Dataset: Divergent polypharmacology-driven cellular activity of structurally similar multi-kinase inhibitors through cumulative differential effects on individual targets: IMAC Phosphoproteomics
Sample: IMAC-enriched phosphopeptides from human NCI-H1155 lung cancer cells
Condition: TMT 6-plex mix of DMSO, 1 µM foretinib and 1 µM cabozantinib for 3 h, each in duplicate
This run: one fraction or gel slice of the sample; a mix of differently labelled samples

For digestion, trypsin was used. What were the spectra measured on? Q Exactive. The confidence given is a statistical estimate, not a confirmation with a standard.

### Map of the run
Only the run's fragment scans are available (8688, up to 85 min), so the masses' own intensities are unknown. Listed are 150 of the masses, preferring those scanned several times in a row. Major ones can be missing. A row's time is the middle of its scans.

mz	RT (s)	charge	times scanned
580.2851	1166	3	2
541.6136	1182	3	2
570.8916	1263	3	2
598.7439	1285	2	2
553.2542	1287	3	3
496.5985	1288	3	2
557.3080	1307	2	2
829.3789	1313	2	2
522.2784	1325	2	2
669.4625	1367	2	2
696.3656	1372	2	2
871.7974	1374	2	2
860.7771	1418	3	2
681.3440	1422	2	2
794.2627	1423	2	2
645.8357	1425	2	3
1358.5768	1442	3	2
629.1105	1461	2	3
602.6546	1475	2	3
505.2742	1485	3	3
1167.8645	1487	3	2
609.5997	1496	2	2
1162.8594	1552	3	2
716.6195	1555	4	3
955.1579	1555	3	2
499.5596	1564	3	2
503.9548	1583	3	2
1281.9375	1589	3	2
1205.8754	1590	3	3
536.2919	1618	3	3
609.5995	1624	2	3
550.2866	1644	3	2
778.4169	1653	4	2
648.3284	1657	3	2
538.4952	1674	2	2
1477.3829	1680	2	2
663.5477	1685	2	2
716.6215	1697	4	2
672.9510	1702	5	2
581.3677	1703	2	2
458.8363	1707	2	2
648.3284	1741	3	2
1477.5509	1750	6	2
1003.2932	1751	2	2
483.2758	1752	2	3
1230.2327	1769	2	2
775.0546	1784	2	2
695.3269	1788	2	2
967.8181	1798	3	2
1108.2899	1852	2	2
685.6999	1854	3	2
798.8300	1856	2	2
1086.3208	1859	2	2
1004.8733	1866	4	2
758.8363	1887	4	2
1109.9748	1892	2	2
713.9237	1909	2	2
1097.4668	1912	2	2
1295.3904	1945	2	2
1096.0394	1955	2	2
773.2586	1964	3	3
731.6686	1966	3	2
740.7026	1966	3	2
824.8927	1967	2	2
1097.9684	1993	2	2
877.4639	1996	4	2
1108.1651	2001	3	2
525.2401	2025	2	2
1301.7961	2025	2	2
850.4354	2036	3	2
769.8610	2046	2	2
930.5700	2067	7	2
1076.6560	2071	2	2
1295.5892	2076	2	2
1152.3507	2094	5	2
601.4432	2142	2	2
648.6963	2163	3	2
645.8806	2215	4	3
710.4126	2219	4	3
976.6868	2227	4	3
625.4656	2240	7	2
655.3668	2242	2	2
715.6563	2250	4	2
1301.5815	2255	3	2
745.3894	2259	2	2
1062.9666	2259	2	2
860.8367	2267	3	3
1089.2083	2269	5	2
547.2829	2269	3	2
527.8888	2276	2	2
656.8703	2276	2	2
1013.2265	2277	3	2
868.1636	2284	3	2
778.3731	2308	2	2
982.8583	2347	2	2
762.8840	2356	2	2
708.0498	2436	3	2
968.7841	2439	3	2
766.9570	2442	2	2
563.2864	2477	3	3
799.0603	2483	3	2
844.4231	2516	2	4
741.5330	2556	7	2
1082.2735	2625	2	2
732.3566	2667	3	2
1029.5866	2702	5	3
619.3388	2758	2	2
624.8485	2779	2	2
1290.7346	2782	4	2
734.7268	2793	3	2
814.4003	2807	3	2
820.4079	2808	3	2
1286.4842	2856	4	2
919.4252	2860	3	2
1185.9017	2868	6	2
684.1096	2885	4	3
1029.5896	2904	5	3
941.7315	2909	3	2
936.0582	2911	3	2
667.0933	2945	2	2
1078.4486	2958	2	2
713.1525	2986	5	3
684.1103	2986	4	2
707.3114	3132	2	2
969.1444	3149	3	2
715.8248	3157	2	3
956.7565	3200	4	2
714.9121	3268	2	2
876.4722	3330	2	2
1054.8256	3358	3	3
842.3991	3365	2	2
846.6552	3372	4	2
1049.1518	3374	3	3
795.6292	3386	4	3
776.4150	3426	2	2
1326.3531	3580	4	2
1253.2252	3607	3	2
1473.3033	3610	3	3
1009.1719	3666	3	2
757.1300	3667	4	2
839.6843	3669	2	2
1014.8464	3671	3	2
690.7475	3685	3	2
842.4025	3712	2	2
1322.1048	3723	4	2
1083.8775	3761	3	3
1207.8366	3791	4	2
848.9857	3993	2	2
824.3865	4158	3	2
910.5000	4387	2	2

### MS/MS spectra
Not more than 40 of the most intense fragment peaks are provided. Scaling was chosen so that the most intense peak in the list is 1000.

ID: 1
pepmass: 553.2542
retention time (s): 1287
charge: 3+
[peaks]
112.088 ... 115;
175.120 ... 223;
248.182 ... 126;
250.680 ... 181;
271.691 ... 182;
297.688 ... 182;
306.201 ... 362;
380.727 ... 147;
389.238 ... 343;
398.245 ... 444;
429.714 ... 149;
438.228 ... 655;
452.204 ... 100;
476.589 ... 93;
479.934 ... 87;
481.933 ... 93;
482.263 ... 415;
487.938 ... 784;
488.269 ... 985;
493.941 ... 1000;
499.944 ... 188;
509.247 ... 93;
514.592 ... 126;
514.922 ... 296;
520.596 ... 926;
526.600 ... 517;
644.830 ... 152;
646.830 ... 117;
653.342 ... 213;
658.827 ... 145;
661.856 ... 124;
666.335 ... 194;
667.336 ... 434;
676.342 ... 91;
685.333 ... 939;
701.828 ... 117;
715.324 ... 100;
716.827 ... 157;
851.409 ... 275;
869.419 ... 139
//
Peak annotations: y1 +R (175.12), y5 (685.33), b2^2 +[+229.1629]-RR (271.69), y7-98 (851.41), b3-98^2 (306.20), b5-98^2 (438.23), parent-98^3 (520.60), imm R-17 (112.09)
Possible peptides:
1. [+229.1629]-RRS[+79.9663]PS[+79.9663]PYYSR 90%

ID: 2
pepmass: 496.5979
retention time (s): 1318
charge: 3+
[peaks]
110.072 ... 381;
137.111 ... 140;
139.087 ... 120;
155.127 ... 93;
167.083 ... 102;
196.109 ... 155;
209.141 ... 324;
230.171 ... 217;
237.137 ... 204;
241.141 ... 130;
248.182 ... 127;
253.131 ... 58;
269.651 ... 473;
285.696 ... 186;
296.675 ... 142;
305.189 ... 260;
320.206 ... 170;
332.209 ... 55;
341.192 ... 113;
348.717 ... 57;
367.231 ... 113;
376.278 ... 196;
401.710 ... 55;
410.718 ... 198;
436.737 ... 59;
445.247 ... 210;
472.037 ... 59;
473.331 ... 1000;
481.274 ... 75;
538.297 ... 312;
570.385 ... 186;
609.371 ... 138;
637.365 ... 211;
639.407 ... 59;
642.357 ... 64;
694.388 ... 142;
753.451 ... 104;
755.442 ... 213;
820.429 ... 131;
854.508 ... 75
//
Peak annotations: y1 +K[+229.1629] (376.28), y2 +P (473.33), y3 +P (570.39), y3^2 (285.70), b1 +[+229.1629]-H (367.23), b2 +N (481.27), b2^2 (241.14), b3 +G (538.30), b3^2 (269.65), b4 +V (637.37), b5 +G (694.39), y4-98 (639.41), y4-98^2 (320.21), y5-98^2 (348.72), y6-98 (753.45), b7-98 (820.43), b7-98^2 (410.72), a4 (609.37), imm H (110.07), cleaved tag (230.17)
Possible peptides:
1. [+229.1629]-HNGVGGS[+79.9663]PPK[+229.1629] 99%

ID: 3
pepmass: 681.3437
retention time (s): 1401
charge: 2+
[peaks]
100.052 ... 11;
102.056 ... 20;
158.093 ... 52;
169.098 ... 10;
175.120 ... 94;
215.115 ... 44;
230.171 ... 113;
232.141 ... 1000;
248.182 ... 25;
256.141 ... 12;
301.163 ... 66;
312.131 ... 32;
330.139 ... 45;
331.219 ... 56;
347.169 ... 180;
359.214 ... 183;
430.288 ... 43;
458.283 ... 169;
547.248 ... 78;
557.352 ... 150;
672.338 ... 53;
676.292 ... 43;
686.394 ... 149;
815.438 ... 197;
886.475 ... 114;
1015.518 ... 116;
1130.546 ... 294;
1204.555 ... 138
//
Peak annotations: y1 +R (175.12), y2 +G (232.14), y3 +N[+0.9840] (347.17), y5 +AE (547.25), y6 +E (676.29), b1 +[+229.1629]-E (359.21), b2 +V (458.28), b3 +V (557.35), b4 +E (686.39), b5 +E (815.44), b6 +A (886.48), b7 +E (1015.52), b8 +N[+0.9840] (1130.55), y1-17 (158.09), y2-17 (215.12), y3-17 (330.14), a1 (331.22), a2 (430.29), parent-18^2 (672.34), imm E (102.06), cleaved tag (230.17)
Possible peptides:
1. [+229.1629]-EVVEEAEN[+0.9840]GR 99%

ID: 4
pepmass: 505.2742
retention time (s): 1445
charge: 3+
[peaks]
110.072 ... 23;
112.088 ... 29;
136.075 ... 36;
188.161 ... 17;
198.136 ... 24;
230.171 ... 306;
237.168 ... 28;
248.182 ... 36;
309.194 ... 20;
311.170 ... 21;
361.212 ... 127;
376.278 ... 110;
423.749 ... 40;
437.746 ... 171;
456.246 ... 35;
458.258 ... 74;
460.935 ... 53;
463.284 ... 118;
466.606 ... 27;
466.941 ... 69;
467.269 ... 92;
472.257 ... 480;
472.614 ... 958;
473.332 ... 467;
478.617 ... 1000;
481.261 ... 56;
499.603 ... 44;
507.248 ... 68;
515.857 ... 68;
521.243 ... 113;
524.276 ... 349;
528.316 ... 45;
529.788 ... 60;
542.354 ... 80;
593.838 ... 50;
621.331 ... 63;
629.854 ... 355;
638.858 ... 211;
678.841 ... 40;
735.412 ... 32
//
Peak annotations: y1 +K[+229.1629] (376.28), y2 +P (473.33), y2^2 (237.17), b1 +[+229.1629]-M (361.21), b2 +Y (524.28), b3 +P (621.33), b5^2 +PR (437.75), b6^2 +S[+79.9663] (521.24), y3-98 (542.35), y7-98^2 (528.32), b6-98^2 (472.26), parent-98^3 (472.61), parent-17^3 (499.60), imm R-17 (112.09), imm Y (136.08), cleaved tag (230.17)
Possible peptides:
1. [+229.1629]-MYPPRS[+79.9663]PK[+229.1629] 99%

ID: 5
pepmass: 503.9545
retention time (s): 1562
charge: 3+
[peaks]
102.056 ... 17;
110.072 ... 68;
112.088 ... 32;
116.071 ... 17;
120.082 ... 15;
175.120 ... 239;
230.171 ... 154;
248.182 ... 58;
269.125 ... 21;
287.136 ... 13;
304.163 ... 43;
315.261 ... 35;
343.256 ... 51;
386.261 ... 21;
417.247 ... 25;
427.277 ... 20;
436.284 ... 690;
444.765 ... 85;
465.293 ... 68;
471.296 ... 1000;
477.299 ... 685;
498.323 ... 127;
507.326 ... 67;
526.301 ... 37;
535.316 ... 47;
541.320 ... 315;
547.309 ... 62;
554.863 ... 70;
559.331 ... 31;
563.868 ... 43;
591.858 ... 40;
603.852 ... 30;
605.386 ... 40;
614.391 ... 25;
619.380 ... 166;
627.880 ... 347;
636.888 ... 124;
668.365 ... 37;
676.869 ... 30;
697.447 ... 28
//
Peak annotations: y1 +R (175.12), y2 +E (304.16), y3 +L (417.25), y5^2 +PK[+229.1629] (436.28), b1 +[+229.1629]-I (343.26), b5^2 (547.31), b6^2 +L (603.85), y2-17 (287.14), y5-18^2 (427.28), y7-98^2 (535.32), b3-98 (541.32), b5-98^2 (498.32), b6-98^2 (554.86), b7-98^2 (619.38), a1 (315.26), parent-98^3 (471.30), int(PK[+229.1629]LE) (697.45), imm E (102.06), imm R-17 (112.09), cleaved tag (230.17)
Possible peptides:
1. [+229.1629]-IES[+79.9663]PK[+229.1629]LER 99%

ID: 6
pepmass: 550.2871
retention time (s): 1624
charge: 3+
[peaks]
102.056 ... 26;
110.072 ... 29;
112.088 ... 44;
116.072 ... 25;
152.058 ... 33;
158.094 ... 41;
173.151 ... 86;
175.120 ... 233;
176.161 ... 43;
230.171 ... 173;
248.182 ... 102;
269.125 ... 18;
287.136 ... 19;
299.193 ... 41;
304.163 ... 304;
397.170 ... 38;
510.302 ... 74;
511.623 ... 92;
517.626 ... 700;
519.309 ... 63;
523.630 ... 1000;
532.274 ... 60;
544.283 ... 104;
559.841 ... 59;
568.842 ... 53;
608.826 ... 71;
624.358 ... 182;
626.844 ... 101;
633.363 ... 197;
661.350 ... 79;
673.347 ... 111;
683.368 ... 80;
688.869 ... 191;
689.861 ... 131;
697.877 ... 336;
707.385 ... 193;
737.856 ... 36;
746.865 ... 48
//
Peak annotations: y1 +R (175.12), y2 +E (304.16), y4 +VE (532.27), y8^2 (626.84), b1 +[+229.1629]-S[+79.9663] (397.17), b6^2 (608.83), b7^2 +E (673.35), y1-17 (158.09), y2-17 (287.14), b5-98^2 (510.30), b6-98^2 (559.84), b7-98^2 (624.36), parent-98^3 (517.63), parent-18^3 (544.28), imm E (102.06), imm R-17 (112.09), cleaved tag (230.17)
Possible peptides:
1. [+229.1629]-S[+79.9663]FSK[+229.1629]EVEER 98%

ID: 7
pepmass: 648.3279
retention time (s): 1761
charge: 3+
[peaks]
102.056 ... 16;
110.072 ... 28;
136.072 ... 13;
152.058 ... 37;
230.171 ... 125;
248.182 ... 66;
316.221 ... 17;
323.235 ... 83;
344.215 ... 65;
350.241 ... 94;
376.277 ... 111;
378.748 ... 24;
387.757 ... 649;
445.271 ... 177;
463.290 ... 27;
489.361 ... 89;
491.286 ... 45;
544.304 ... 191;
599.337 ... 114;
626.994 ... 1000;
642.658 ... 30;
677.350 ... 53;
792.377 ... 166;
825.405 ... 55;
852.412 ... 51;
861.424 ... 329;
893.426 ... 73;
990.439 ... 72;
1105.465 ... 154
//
Peak annotations: y1 +K[+229.1629] (376.28), y2 +L (489.36), y3^2 +R (323.24), y4^2 +E (387.76), y5^2 +D (445.27), b1 +[+229.1629]-N (344.22), b2 +F (491.29), b4 +GE (677.35), b5 +D (792.38), y4-18^2 (378.75), b7-64 (990.44), b8-64 (1105.47), a1 (316.22), a2 (463.29), parent-64^3 (626.99), parent-17^3 (642.66), imm E (102.06), cleaved tag (230.17)
Possible peptides:
1. [+229.1629]-NFGEDM[+15.9949]DDERLK[+229.1629] 99%

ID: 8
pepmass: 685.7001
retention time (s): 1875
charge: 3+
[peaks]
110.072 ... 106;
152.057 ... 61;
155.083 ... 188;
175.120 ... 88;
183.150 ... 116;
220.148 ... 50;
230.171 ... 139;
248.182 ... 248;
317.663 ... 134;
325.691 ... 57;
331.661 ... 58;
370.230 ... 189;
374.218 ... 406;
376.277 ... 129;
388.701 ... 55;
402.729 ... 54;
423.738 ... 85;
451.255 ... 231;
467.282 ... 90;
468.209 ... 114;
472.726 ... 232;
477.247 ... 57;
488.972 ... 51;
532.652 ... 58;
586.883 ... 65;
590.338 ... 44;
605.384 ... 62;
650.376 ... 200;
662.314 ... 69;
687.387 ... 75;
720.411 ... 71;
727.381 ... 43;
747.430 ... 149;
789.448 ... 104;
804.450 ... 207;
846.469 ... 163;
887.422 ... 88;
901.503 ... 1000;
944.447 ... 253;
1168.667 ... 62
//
Peak annotations: y1 +R (175.12), y6 (650.38), y6^2 (325.69), y7 +P (747.43), y7^2 (374.22), y8 +G (804.45), y8^2 (402.73), y9 +P (901.50), y9^2 (451.26), y12 +GPL (1168.67), b2 +[+229.1629]-AS[+79.9663] (468.21), b4 +PP (662.31), b6 +PQ (887.42), b7 +G (944.45), b2-98 (370.23), b3-98 (467.28), b6-98 (789.45), b7-98 (846.47), int(GP) (155.08), int(PPPQG) (477.25), imm H (110.07), cleaved tag (230.17)
Possible peptides:
1. [+229.1629]-AS[+79.9663]PPPQGPLPGPPGALHR 99%

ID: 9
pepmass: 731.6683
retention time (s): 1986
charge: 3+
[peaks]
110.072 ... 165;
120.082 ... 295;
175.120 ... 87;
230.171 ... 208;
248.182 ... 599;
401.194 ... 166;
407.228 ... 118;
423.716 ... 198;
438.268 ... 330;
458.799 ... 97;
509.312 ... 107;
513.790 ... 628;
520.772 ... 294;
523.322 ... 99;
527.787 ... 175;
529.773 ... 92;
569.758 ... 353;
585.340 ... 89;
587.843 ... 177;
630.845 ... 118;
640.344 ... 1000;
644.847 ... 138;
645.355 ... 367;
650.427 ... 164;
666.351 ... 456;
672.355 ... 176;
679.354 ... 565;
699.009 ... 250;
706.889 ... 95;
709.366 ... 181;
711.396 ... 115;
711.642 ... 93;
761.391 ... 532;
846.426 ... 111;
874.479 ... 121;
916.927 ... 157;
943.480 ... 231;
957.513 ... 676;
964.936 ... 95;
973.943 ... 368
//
Peak annotations: y1 +R (175.12), y6 (640.34), y10^2 (569.76), b5 (761.39), b6 +L (874.48), y7-98 (709.37), y8-98 (846.43), y8-98^2 (423.72), y9-98 (943.48), y10-98^2 (520.77), b7-98 (957.51), b10-98^2 (644.85), parent-98^3 (699.01), imm H (110.07), cleaved tag (230.17)
Possible peptides:
1. [+229.1629]-LESSDLT[+79.9663]PPHS[+79.9663]PPPSSR 99%

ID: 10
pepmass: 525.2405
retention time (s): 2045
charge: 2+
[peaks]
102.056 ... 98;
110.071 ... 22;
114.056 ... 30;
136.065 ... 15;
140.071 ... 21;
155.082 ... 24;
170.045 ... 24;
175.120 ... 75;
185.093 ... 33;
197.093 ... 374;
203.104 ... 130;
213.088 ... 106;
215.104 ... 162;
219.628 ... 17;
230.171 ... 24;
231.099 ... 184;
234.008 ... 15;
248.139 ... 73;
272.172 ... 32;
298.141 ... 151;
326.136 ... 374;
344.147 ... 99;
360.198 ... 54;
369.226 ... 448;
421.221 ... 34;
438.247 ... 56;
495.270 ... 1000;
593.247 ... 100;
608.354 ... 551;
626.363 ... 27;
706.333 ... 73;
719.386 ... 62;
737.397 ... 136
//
Peak annotations: y1 +R (175.12), y2 +P (272.17), y3 +P (369.23), y5 +GS[+79.9663] (593.25), y6 +I (706.33), b1 +[+42.0106]-A (114.06), b2 +T (215.10), b3 +E (344.15), y4-98 (438.25), y4-98^2 (219.63), y5-98 (495.27), y5-98^2 (248.14), y6-98 (608.35), y7-98 (737.40), b2-18 (197.09), b3-18 (326.14), int(TE-28) (203.10), int(TE-18) (213.09), int(TE) (231.10), imm E (102.06)
Possible peptides:
1. [+42.0106]-ATEIGS[+79.9663]PPR 99%

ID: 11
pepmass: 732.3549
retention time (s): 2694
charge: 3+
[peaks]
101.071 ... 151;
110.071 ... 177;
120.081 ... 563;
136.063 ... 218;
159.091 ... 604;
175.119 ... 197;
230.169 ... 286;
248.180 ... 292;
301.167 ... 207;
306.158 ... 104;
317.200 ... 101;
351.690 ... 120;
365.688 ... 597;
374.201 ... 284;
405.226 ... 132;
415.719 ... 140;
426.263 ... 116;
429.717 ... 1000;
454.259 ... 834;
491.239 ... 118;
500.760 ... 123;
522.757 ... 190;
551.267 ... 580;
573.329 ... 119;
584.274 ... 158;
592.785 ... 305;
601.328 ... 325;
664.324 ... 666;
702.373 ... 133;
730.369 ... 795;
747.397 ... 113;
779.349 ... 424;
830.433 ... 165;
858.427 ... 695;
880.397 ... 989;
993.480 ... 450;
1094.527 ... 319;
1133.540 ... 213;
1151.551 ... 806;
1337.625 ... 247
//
Peak annotations: y1 +R (175.12), y2 +M (306.16), y3 +V (405.23), y5 +C[+57.0215]V (664.32), y6 +D (779.35), y7 +T (880.40), y8 +L (993.48), y9 +T (1094.53), y10 +G (1151.55), y11 +W (1337.63), b1 +[+229.1629]-S (317.20), b2 +H (454.26), b3 +F (601.33), b3^2 (301.17), b4 +E (730.37), b4^2 (365.69), b5 +Q (858.43), b5^2 (429.72), b6^2 +W (522.76), b7^2 +G (551.27), y10-18 (1133.54), b8-18^2 (592.79), a2 (426.26), a3 (573.33), a4 (702.37), a5 (830.43), imm Q (101.07), imm H (110.07), imm F (120.08), imm W (159.09), cleaved tag (230.17)
Possible peptides:
1. [+229.1629]-SHFEQWGTLTDC[+57.0215]VVMR 99%

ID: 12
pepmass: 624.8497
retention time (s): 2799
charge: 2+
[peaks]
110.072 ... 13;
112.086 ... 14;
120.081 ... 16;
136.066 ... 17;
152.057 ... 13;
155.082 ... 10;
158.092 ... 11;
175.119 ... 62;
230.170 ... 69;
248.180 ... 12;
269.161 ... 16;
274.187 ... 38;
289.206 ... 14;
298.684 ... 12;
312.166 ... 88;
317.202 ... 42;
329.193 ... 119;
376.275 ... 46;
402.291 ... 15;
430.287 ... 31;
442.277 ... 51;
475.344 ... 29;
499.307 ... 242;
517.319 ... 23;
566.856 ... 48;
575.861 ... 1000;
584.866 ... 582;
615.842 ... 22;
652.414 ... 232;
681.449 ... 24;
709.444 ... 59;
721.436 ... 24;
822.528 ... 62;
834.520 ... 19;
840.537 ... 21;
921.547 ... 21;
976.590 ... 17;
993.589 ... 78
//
Peak annotations: y1 +R (175.12), y3 +PG (329.19), y4 +L (442.28), y6 +PI (652.41), b1 +[+229.1629]-S (317.20), b2 +L (430.29), y1-17 (158.09), y3-17 (312.17), y7-98 (721.44), y8-98 (834.52), b3-98 (499.31), b5-98 (709.44), b6-98 (822.53), a1 (289.21), a2 (402.29), parent-98^2 (575.86), parent-18^2 (615.84), int(PG) (155.08), imm R-17 (112.09), cleaved tag (230.17)
Possible peptides:
1. [+229.1629]-SLS[+79.9663]PILPGR 99%

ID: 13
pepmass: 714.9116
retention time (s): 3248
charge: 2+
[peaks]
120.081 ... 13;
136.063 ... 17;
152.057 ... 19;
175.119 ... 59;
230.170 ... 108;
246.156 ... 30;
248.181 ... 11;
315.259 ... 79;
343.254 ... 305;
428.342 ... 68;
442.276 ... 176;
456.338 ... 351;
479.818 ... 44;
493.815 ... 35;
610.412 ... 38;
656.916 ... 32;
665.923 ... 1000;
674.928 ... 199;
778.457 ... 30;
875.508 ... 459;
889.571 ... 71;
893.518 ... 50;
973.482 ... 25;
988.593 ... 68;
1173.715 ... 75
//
Peak annotations: y1 +R (175.12), y2 +A (246.16), y4 +PV (442.28), y9 (973.48), b1 +[+229.1629]-L (343.25), b2 +I (456.34), b4 +PG (610.41), y8-98 (778.46), y9-98 (875.51), y10-98 (988.59), b7-98 (889.57), a1 (315.26), a2 (428.34), parent-98^2 (665.92), cleaved tag (230.17)
Possible peptides:
1. [+229.1629]-LIPGPLS[+79.9663]PVAR 99%

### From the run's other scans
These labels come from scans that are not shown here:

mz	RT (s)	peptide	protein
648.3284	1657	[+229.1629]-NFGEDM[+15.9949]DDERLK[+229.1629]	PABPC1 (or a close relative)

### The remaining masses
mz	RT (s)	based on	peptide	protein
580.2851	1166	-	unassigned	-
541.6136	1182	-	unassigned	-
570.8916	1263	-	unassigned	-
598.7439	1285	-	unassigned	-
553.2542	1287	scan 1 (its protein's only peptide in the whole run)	[+229.1629]-RRS[+79.9663]PS[+79.9663]PYYSR	TRA2A (or a close relative) (rests on one peptide)
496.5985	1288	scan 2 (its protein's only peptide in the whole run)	[+229.1629]-HNGVGGS[+79.9663]PPK[+229.1629]	SIN3A (rests on one peptide)
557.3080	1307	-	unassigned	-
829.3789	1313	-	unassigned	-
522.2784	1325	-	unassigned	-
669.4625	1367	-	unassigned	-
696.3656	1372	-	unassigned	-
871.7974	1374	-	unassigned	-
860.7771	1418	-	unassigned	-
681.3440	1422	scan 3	[+229.1629]-EVVEEAEN[+0.9840]GR	PTMA
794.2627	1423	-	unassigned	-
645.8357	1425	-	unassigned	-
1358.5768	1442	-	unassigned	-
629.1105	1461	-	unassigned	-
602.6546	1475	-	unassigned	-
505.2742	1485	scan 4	[+229.1629]-MYPPRS[+79.9663]PK[+229.1629]	ATXN2L
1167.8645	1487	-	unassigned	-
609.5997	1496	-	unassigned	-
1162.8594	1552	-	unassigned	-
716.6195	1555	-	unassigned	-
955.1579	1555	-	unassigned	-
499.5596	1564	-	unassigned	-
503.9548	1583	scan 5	[+229.1629]-IES[+79.9663]PK[+229.1629]LER	HSPH1
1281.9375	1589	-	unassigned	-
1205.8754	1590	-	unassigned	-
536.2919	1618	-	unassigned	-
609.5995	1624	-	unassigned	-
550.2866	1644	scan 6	[+229.1629]-S[+79.9663]FSK[+229.1629]EVEER	EIF4G1
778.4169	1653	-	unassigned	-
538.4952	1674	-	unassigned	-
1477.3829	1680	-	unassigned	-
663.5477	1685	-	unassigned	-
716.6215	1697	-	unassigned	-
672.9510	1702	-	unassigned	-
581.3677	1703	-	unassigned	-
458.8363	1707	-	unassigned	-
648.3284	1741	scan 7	[+229.1629]-NFGEDM[+15.9949]DDERLK[+229.1629]	PABPC1 (or a close relative)
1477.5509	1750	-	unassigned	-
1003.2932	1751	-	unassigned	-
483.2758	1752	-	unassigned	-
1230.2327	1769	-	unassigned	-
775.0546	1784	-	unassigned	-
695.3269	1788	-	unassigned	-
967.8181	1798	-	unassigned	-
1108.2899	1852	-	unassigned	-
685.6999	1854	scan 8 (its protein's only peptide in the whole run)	[+229.1629]-AS[+79.9663]PPPQGPLPGPPGALHR	OTUD5 (rests on one peptide)
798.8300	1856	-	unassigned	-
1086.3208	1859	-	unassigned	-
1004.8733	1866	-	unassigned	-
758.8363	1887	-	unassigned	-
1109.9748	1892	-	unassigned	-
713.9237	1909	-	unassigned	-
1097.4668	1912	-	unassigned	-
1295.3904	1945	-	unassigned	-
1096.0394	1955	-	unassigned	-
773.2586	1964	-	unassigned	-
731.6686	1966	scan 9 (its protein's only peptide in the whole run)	[+229.1629]-LESSDLT[+79.9663]PPHS[+79.9663]PPPSSR	PLEKHG2 (rests on one peptide)
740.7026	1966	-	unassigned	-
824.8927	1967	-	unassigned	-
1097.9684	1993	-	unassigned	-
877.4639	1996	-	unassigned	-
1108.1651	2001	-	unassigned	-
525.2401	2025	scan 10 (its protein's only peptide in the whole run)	[+42.0106]-ATEIGS[+79.9663]PPR	WDR33 (rests on one peptide)
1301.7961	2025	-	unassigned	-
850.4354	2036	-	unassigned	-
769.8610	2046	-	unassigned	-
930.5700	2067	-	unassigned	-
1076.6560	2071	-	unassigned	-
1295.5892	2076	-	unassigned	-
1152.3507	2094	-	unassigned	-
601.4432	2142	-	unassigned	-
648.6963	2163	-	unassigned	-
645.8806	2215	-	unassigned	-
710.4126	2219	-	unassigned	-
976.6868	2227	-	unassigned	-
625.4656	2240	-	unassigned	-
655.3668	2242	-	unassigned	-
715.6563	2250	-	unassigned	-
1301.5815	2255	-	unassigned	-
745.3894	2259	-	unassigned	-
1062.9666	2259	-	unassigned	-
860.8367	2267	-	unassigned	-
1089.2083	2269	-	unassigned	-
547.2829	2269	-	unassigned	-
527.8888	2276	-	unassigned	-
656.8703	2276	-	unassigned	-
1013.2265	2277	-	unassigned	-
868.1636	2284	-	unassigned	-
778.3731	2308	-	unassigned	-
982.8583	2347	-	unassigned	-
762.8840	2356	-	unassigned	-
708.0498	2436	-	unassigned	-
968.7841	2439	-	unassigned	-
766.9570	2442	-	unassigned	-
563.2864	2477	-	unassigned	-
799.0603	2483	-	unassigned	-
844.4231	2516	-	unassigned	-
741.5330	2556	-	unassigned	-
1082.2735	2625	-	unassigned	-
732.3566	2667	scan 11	[+229.1629]-SHFEQWGTLTDC[+57.0215]VVMR	HNRNPA1 (or a close relative)
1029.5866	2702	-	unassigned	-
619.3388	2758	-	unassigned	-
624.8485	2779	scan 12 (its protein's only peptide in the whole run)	[+229.1629]-SLS[+79.9663]PILPGR	ARHGEF18 (rests on one peptide)
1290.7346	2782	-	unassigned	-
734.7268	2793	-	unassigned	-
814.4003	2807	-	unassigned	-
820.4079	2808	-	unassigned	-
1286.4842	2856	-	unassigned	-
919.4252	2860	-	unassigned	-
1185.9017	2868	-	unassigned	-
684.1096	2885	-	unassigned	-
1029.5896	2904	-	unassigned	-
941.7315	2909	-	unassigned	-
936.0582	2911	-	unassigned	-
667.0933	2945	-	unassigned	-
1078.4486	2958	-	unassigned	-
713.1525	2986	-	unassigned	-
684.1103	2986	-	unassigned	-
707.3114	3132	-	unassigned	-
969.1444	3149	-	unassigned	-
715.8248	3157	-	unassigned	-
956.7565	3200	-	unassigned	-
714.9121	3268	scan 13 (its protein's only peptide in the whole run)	[+229.1629]-LIPGPLS[+79.9663]PVAR	PRRC2A (rests on one peptide)
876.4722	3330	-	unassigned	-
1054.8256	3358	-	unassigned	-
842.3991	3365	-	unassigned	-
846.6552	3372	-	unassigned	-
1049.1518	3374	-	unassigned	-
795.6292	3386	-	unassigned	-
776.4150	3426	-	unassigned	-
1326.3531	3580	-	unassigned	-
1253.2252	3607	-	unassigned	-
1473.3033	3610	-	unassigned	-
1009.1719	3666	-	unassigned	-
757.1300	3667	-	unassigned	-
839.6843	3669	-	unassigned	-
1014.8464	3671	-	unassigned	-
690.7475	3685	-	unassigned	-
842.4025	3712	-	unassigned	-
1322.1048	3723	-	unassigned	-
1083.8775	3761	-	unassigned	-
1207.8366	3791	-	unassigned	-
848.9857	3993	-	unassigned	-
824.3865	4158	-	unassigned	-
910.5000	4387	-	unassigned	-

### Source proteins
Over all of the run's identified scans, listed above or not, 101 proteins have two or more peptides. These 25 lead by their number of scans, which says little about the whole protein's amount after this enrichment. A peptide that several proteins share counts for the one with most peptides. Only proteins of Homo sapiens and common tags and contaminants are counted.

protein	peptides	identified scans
Polyadenylate-binding protein 1 (PABPC1, P11940) (or a close relative)	3	11
Serine/arginine repetitive matrix protein 2 (SRRM2, Q9UQ35)	8	9
Microtubule-associated protein 1B (MAP1B, P46821)	2	6
Histone H2B type 1-D (H2BC5, P58876) (or a close relative)	4	5
Ataxin-2-like protein (ATXN2L, Q8WWM7)	3	5
Eukaryotic translation initiation factor 5B (EIF5B, O60841)	3	5
Stathmin (STMN1, P16949)	3	5
Eukaryotic translation initiation factor 3 subunit A (EIF3A, Q14152)	4	4
X-ray repair cross-complementing protein 5 (XRCC5, P13010)	4	4
Alpha-enolase (ENO1, P06733)	4	4
Nucleolin (NCL, P19338)	4	4
Heterogeneous nuclear ribonucleoprotein A1 (HNRNPA1, P09651) (or a close relative)	4	4
Calmodulin-1 (CALM1, P0DP23)	3	4
Glyceraldehyde-3-phosphate dehydrogenase (GAPDH, P04406)	3	4
Isoform 3 of Nucleoside diphosphate kinase B (NME2, P22392-2) (or a close relative)	3	4
Serine/arginine repetitive matrix protein 1 (SRRM1, Q8IYB3)	2	4
Heat shock protein 105 kDa (HSPH1, Q92598)	2	4
Thyroid hormone receptor-associated protein 3 (THRAP3, Q9Y2W1)	3	3
Elongation factor 1-alpha 1 (EEF1A1, P68104) (or a close relative)	3	3
Heterogeneous nuclear ribonucleoproteins C1/C2 (HNRNPC, P07910)	3	3
L-lactate dehydrogenase B chain (LDHB, P07195)	3	3
Peptidyl-prolyl cis-trans isomerase A (PPIA, P62937)	3	3
Serine/threonine-protein phosphatase 2A 65 kDa regulatory subunit A alpha isoform (PPP2R1A, P30153)	3	3
60 kDa heat shock protein, mitochondrial (HSPD1, P10809)	3	3
LIM and calponin homology domains-containing protein 1 (LIMCH1, Q9UPQ0)	3	3